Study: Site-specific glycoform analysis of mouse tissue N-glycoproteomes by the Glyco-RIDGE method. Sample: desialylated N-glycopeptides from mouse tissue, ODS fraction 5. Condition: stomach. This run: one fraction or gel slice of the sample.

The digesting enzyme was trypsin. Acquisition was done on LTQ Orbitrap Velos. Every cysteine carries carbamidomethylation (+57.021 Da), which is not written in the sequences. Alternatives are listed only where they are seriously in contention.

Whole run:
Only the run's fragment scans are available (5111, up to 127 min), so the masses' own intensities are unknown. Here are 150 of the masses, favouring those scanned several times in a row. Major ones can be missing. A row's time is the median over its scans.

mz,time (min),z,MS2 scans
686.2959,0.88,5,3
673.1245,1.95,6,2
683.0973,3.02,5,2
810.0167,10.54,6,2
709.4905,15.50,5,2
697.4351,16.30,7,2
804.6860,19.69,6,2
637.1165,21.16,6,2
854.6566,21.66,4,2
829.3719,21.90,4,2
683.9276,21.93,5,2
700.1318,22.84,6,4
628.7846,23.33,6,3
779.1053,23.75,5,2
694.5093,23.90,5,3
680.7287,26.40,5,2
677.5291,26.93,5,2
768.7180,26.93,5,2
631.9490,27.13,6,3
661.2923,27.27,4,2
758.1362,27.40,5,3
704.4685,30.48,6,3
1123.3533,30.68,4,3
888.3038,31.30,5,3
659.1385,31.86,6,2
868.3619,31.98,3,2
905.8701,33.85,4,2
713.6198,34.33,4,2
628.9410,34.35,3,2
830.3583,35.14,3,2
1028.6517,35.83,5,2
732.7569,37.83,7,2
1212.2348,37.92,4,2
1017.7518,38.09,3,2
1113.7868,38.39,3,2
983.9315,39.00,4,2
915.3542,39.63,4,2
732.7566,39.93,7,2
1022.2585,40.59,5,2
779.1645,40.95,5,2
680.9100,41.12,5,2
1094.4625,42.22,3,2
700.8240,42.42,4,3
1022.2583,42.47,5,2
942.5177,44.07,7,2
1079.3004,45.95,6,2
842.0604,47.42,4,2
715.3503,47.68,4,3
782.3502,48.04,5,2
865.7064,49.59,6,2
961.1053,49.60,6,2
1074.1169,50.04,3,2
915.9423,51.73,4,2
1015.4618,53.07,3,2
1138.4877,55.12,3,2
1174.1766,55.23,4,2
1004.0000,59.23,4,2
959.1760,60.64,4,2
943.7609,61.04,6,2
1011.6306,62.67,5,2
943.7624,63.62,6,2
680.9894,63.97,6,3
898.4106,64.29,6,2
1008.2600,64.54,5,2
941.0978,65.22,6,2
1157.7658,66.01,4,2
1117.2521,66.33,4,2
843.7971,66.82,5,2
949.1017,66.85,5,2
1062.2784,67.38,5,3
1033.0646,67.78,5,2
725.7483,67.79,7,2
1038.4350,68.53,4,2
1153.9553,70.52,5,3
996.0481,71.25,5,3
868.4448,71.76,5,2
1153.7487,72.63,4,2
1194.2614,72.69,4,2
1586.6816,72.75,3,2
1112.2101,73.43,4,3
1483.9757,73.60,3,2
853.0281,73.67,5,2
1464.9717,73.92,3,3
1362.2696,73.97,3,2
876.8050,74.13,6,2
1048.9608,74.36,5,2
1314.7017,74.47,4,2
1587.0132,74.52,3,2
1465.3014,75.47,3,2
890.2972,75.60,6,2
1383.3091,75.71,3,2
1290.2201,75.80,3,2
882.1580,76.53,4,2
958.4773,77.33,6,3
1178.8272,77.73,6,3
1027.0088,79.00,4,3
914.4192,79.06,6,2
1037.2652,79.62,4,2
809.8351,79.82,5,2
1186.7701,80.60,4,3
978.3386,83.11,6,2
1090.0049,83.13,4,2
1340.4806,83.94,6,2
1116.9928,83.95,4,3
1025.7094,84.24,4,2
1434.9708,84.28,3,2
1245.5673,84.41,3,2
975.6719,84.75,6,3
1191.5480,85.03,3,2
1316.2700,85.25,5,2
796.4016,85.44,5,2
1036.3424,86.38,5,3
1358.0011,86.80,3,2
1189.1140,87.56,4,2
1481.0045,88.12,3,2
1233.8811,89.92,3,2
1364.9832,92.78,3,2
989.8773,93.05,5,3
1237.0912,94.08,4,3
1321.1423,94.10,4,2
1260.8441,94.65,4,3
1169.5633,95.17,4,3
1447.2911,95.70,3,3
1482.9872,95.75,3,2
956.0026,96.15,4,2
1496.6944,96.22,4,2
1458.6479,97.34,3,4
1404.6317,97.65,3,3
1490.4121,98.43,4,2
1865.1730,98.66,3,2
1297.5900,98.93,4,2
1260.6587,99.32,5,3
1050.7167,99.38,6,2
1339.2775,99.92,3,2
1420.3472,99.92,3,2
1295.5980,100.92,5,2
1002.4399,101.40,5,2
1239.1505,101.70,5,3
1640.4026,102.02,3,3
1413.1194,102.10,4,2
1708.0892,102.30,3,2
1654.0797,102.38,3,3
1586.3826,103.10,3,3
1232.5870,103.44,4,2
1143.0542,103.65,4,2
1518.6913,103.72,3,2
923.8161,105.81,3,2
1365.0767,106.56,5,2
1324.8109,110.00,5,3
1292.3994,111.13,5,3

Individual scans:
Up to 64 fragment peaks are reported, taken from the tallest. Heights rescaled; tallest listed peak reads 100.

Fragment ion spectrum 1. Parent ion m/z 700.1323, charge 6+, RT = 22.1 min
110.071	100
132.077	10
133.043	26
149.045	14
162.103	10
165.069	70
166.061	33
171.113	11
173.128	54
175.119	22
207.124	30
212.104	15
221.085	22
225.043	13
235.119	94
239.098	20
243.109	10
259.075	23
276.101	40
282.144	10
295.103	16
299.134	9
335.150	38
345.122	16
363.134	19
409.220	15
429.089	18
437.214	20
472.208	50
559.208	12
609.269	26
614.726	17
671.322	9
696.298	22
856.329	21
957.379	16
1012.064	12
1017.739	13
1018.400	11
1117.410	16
Peak labels:
* 110.071 = immonium H
* 235.119 = HP internal
* 472.208 = y3
* 276.101 = b2
* 335.150 = y2
* 207.124 = HP-CO internal
* 133.043 = immonium C(cam)
* 609.269 = y4
* 259.075 = b2-NH3
* 696.298 = y5
* 175.119 = y1
* 856.329 = y6
* 437.214 = PTTH internal
* 363.134 = b3
* 614.726 = y9-NH3++
* 957.379 = y7
* 1117.410 = y8
* 345.122 = b3-H2O
* 212.104 = b2-CH4SO
* 559.208 = y8++
* 243.109 = NQ internal
* 671.322 = PTTHPH internal
* 299.134 = b3-CH4SO
Best candidate: M[Oxidation]QSLPTTHPHPHSSSRPQSHTSNQCNQCTCSHHCR (strong, 90%)

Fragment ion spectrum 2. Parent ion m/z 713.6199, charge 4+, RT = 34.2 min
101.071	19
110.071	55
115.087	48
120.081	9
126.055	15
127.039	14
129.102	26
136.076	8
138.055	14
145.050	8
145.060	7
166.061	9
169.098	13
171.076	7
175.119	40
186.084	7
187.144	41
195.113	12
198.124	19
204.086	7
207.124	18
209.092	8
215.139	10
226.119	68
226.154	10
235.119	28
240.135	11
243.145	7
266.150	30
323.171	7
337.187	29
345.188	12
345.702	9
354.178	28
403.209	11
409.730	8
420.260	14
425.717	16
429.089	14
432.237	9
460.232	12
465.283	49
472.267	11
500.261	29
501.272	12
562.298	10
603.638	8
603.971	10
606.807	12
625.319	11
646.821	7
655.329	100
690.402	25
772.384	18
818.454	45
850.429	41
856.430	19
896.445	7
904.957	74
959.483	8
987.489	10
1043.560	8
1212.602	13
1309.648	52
Peak labels:
* 655.329 = y11++
* 904.957 = y16++
* 226.119 = PQ internal
* 110.071 = immonium H
* 1309.648 = y11
* 465.283 = b5
* 818.454 = b8
* 850.429 = y7
* 175.119 = y1
* 266.150 = PPA internal
* 337.187 = b7-NH3++
* 500.261 = PPAPH internal
* 235.119 = PH internal
* 354.178 = PQQ internal
* 690.402 = b7
* 856.430 = y15++
* 101.071 = immonium Q
* 198.124 = PQ-CO internal
* 207.124 = PH-CO internal
* 772.384 = y13++
* 425.717 = y7++
* 169.098 = PA internal
* 1212.602 = y10
* 195.113 = PP internal
* 606.807 = y10++
* 460.232 = HPPQ internal
* 403.209 = PAPH internal
* 625.319 = y5
* 240.135 = PAA internal
* 603.971 = y16+++ isotope
* 987.489 = y8
* 226.154 = b2
* 562.298 = b11-NH3++
* 345.702 = b7++
* 409.730 = b8++
* 1043.560 = b10
* 603.638 = y16+++
* 323.171 = PQP internal
* 896.445 = y16-NH3++
* 646.821 = y11-NH3++
Best candidate: KPPAAPQQPQPPAPHPPQHPQNQAHR (very strong, 99%)

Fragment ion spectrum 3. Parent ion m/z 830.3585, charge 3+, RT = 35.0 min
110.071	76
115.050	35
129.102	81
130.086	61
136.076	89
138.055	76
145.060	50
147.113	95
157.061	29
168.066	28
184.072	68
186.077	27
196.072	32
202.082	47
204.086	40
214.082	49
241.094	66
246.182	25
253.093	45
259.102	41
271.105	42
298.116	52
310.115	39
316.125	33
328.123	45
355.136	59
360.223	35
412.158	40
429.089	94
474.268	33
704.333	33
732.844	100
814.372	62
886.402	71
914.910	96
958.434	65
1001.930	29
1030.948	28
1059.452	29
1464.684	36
Peak labels:
* 732.844 = y19++
* 914.910 = y23++
* 147.113 = y1
* 136.076 = immonium Y
* 129.102 = y1-H2O
* 886.402 = y22++
* 184.072 = b3-H2O
* 241.094 = b4-H2O
* 958.434 = y24++
* 814.372 = y20++
* 130.086 = y1-NH3
* 355.136 = b6-H2O
* 298.116 = b5-H2O
* 145.060 = GS internal
* 202.082 = b3
* 259.102 = b4
* 412.158 = b7-H2O
* 1464.684 = y19
* 115.050 = b2
* 360.223 = y4
* 316.125 = b5
* 704.333 = y18++
* 474.268 = y6
* 1001.930 = y25++
* 246.182 = y2
Best candidate: GGSGGGGGSSGGSYGGSSGGGRGGSSSGGGGVK (strong, 90%)

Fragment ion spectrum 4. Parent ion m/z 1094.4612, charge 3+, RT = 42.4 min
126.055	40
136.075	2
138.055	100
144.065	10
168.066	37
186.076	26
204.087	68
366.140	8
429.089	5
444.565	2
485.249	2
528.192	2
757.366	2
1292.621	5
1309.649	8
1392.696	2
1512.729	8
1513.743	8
Peak labels:
* 138.055 = HexNAc fragment oxonium
* 204.087 = HexNAc oxonium
* 168.066 = HexNAc-2H2O oxonium
* 186.076 = HexNAc-H2O oxonium
* 144.065 = HexNAc fragment oxonium
* 1513.743 = Y1 isotope
* 1309.649 = Y0
* 1512.729 = Y1
* 366.140 = HexHexNAc oxonium
* 136.075 = immonium Y
* 485.249 = y4
* 528.192 = Hex2HexNAc oxonium
* 757.366 = y7
Best candidate: YLYLASNHSNK plus an N-glycan near 1972 Da; its composition is open (strong, 90%)

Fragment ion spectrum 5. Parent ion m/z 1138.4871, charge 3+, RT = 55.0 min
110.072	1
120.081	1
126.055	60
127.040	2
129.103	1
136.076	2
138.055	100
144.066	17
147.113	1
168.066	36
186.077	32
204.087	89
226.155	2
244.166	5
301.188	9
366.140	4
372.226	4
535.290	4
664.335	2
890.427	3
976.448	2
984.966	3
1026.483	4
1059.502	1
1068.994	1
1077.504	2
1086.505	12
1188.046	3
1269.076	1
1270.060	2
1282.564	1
Peak labels:
* 138.055 = HexNAc fragment oxonium
* 204.087 = HexNAc oxonium
* 168.066 = HexNAc-2H2O oxonium
* 186.077 = HexNAc-H2O oxonium
* 144.066 = HexNAc fragment oxonium
* 1086.505 = Y1++
* 301.188 = y3
* 244.166 = y2
* 372.226 = y4
* 366.140 = HexHexNAc oxonium
* 535.290 = y5
* 1188.046 = Y2++
* 984.966 = Y0++
* 890.427 = y8
* 136.076 = immonium Y
* 226.155 = y2-H2O
* 664.335 = y6
* 1269.076 = Y3++
* 120.081 = immonium F
* 129.103 = y1-H2O
* 147.113 = y1
Best candidate: FFQNGNRTNPEEYAGPK, glycosylated (about 1445 Da of glycan, composition uncertain) (strong, 90%)

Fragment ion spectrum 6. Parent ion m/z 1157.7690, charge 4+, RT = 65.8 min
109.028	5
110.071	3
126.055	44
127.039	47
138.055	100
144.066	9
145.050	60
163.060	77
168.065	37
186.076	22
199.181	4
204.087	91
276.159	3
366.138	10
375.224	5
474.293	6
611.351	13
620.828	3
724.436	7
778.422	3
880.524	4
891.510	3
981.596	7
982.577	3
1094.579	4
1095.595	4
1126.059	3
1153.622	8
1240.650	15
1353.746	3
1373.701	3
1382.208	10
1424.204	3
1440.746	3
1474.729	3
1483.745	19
Peak labels:
* 138.055 = HexNAc fragment oxonium
* 204.087 = HexNAc oxonium
* 168.065 = HexNAc-2H2O oxonium
* 186.076 = HexNAc-H2O oxonium
* 1483.745 = Y1++
* 1240.650 = y12
* 611.351 = y5
* 366.138 = HexHexNAc oxonium
* 1382.208 = Y0++
* 144.066 = HexNAc fragment oxonium
* 1153.622 = y11
* 724.436 = y6
* 474.293 = y4
* 375.224 = y3
* 880.524 = y8
* 199.181 = a2
* 110.071 = immonium H
* 891.510 = b8
* 778.422 = b7
* 1126.059 = y21++
* 276.159 = y2
* 620.828 = y12++
* 1353.746 = y13
Best candidate: LLN[Glycan:HexNAc2Hex9]ATHQIGCQSSISGDTGVIHVVEK (strong, 90%)

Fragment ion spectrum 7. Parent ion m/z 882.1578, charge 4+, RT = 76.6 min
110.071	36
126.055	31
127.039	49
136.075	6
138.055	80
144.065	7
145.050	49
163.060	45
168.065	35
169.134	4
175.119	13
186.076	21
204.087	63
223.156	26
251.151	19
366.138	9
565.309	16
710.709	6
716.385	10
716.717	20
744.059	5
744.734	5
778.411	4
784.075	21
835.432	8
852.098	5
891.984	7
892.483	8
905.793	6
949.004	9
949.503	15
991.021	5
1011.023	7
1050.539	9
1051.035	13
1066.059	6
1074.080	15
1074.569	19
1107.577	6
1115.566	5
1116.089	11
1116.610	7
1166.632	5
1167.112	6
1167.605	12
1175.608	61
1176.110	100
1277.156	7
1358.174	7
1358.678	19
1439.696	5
Peak labels:
* 1176.110 = Y1++ isotope
* 138.055 = HexNAc fragment oxonium
* 204.087 = HexNAc oxonium
* 1175.608 = Y1++
* 110.071 = immonium H
* 168.065 = HexNAc-2H2O oxonium
* 223.156 = a2
* 186.076 = HexNAc-H2O oxonium
* 784.075 = Y1+++
* 716.717 = Y0+++ isotope
* 1358.678 = Y3++ isotope
* 251.151 = b2
* 565.309 = y4
* 1074.080 = Y0++
* 949.503 = y17++ isotope
* 175.119 = y1
* 716.385 = Y0+++
* 366.138 = HexHexNAc oxonium
* 949.004 = y17++
* 835.432 = y15++
* 892.483 = y16++ isotope
* 1358.174 = Y3++
* 1277.156 = Y2++
* 144.065 = HexNAc fragment oxonium
* 891.984 = y16++
* 905.793 = Y3+++
* 136.075 = immonium Y
Best candidate: HIN[Glycan:HexNAc2Hex6]LTTLSVAGGFRDYQVR (strong, 90%)

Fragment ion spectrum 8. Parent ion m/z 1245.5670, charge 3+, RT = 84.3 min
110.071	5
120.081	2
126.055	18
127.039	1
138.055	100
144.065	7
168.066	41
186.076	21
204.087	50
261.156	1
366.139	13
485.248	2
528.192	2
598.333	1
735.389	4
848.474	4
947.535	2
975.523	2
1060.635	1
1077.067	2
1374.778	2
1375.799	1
Peak labels:
* 138.055 = HexNAc fragment oxonium
* 204.087 = HexNAc oxonium
* 168.066 = HexNAc-2H2O oxonium
* 186.076 = HexNAc-H2O oxonium
* 366.139 = HexHexNAc oxonium
* 144.065 = HexNAc fragment oxonium
* 110.071 = immonium H
* 848.474 = y7
* 735.389 = y6
* 485.248 = y4
* 1374.778 = y12
* 528.192 = Hex2HexNAc oxonium
* 120.081 = immonium F
* 975.523 = Y0++
* 1077.067 = Y1++
* 947.535 = y8
* 598.333 = y5
* 1060.635 = y9
* 261.156 = y2
Best candidate: NSFN[Glycan:HexNAc4Hex6]ISNLLVLHLSHNK (strong, 90%)

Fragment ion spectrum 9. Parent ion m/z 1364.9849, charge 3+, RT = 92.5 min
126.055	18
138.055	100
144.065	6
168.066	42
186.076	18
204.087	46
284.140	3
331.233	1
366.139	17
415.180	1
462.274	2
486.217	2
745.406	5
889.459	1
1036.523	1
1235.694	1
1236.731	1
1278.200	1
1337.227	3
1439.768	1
Peak labels:
* 138.055 = HexNAc fragment oxonium
* 204.087 = HexNAc oxonium
* 168.066 = HexNAc-2H2O oxonium
* 186.076 = HexNAc-H2O oxonium
* 366.139 = HexHexNAc oxonium
* 144.065 = HexNAc fragment oxonium
* 745.406 = y6
* 1337.227 = Y1++
* 284.140 = PW internal
* 486.217 = PWMA internal
* 462.274 = y4
* 415.180 = PWM internal
* 331.233 = y3
* 1235.694 = Y0++
* 1036.523 = y9
* 889.459 = y8
Best candidate: VPGLN[Glycan:HexNAc4Hex5]RTQLVSVGIFGSPWMALK (strong, 90%)

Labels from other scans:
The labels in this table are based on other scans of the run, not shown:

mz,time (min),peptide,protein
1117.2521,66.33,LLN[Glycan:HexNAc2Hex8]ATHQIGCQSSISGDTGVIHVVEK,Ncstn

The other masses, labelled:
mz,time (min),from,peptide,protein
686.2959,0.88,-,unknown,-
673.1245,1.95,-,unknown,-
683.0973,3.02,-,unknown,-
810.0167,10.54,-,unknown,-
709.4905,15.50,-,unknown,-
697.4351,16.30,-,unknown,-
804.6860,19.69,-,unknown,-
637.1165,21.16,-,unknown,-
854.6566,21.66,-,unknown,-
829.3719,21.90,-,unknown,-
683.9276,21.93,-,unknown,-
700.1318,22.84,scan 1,M[Oxidation]QSLPTTHPHPHSSSRPQSHTSNQCNQCTCSHHCR,Tnp2
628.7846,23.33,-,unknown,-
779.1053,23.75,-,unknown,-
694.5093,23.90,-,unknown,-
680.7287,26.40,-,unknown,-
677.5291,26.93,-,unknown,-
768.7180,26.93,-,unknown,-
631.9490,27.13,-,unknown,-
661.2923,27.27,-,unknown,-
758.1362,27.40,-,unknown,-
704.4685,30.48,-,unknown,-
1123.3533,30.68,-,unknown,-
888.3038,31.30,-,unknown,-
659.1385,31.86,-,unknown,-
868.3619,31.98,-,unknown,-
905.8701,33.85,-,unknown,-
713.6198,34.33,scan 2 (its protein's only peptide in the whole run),KPPAAPQQPQPPAPHPPQHPQNQAHR,Ckap4 (rests on one peptide)
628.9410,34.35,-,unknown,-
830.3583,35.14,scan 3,GGSGGGGGSSGGSYGGSSGGGRGGSSSGGGGVK,"Krt1 (or a close relative), a contaminant"
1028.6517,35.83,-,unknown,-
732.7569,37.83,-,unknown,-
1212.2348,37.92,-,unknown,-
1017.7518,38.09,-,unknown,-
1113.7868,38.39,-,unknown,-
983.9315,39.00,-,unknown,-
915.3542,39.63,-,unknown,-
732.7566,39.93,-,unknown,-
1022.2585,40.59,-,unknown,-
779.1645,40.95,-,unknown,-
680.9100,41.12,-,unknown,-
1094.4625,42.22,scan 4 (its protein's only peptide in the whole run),"YLYLASNHSNK with an N-glycan of about 1972 Da, composition not settled",Aoc3 (rests on one peptide)
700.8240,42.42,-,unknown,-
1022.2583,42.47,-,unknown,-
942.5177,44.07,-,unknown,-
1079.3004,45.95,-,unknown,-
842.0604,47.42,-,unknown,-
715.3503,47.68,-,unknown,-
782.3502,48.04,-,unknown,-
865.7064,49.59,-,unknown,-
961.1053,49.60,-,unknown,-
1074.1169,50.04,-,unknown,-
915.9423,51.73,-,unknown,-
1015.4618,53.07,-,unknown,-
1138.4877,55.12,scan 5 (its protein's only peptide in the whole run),"FFQNGNRTNPEEYAGPK, glycosylated (about 1445 Da of glycan, composition uncertain)",Pdia2 (rests on one peptide)
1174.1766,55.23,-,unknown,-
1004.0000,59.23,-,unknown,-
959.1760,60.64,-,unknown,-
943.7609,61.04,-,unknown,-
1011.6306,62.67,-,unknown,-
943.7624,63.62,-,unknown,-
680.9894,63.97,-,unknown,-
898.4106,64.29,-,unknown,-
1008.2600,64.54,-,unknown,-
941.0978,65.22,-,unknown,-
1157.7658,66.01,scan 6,LLN[Glycan:HexNAc2Hex9]ATHQIGCQSSISGDTGVIHVVEK,Ncstn
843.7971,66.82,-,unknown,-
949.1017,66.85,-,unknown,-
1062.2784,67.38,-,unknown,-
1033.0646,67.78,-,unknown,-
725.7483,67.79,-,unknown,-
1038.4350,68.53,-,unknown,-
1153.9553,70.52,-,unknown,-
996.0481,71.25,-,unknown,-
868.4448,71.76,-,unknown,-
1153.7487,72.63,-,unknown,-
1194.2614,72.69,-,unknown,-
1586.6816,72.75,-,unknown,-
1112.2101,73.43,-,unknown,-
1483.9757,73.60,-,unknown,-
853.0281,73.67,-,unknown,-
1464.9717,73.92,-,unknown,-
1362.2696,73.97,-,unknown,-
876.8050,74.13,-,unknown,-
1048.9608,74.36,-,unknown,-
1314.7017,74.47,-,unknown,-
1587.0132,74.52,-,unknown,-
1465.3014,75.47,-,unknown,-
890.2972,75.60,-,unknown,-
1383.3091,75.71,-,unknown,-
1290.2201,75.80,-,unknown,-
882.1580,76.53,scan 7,HIN[Glycan:HexNAc2Hex6]LTTLSVAGGFRDYQVR,Pgap1
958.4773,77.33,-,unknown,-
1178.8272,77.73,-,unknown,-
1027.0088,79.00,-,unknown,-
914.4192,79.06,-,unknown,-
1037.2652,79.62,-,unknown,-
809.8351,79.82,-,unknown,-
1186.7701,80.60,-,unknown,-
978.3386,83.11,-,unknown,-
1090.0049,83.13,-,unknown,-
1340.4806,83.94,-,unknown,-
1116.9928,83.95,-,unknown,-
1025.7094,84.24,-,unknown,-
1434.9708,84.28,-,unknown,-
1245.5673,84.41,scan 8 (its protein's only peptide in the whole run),NSFN[Glycan:HexNAc4Hex6]ISNLLVLHLSHNK,Prelp (rests on one peptide)
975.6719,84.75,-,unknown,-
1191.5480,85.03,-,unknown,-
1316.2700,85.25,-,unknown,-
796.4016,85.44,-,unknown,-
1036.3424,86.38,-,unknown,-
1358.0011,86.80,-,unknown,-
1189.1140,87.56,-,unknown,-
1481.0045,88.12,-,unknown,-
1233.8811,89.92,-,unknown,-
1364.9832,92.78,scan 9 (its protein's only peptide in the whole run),VPGLN[Glycan:HexNAc4Hex5]RTQLVSVGIFGSPWMALK,Mcam (rests on one peptide)
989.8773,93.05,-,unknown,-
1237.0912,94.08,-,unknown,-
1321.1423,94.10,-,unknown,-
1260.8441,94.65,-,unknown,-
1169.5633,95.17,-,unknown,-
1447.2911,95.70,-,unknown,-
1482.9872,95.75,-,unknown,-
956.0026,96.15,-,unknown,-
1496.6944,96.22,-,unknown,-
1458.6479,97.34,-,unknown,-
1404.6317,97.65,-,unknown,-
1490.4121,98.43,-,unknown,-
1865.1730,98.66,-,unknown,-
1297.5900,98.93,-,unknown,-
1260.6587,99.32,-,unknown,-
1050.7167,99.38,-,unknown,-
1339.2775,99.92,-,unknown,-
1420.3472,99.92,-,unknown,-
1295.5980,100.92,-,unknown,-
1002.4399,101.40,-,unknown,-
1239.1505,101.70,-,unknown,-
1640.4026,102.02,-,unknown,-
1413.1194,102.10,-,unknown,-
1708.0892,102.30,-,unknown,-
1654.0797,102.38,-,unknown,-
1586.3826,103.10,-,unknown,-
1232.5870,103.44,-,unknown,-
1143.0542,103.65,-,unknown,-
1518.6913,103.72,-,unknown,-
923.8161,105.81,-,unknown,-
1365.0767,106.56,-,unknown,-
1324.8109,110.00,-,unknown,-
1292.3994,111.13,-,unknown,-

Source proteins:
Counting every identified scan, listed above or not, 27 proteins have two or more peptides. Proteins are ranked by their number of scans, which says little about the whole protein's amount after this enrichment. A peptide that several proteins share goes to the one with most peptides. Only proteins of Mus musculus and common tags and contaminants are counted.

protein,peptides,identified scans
"Keratin, type II cytoskeletal 1 (Krt1, P04104), a common contaminant",4,23
"Truncated profilaggrin/filaggrin flaky tail mutant form (Flg, C1KG51), a common contaminant",12,18
"Repetin (Rptn, P97347)",10,18
"Filamin-A (Flna, Q8BTM8)",8,12
"Hypoxia up-regulated protein 1 (Hyou1, Q9JKR6)",3,10
"Nicastrin (Ncstn, P57716)",3,8
"Prolow-density lipoprotein receptor-related protein 1 (Lrp1, Q91ZX7)",2,8
"Laminin subunit gamma-1 (Lamc1, P02468)",2,8
"Laminin subunit alpha-5 (Lama5, Q61001)",4,7
"Prenylcysteine oxidase 1 (Pcyox1, Q9CQF9)",3,7
"Collagen alpha-1(III) chain (Col3a1, P08121)",3,7
"Nuclear transition protein 2 (Tnp2, P11378)",3,7
"Collagen alpha-1(VI) chain (Col6a1, Q04857)",2,5
"GPI inositol-deacylase (Pgap1, Q3UUQ7)",2,5
"Collagen alpha-2(VI) chain (Col6a2, Q02788)",3,4
"Laminin subunit alpha-4 (Lama4, P97927)",3,4
"Lysosome-associated membrane glycoprotein 2 (Lamp2, P17047)",2,4
"Integrin alpha-1 (Itga1, Q3V3R4)",2,4
"Hornerin (Hrnr, F8WJ23), a common contaminant",2,4
"Fibronectin (Fn1, P11276)",3,3
"Protease 1 (P15636, Achromobacter lyticus), a common contaminant",3,3
"Basement membrane-specific heparan sulfate proteoglycan core protein (Hspg2, E9PZ16)",2,3
"Aspartyl/asparaginyl beta-hydroxylase (Asph, Q8BSY0)",2,2
"Lumican (Lum, P51885)",2,2
"Splicing factor, proline- and glutamine-rich (Sfpq, Q8VIJ6)",2,2
"Hornerin (HRNR, Q86YZ3, Homo sapiens), a common contaminant",2,2
"Late cornified envelope 3F (Lce3f, Q6PAI4)",2,2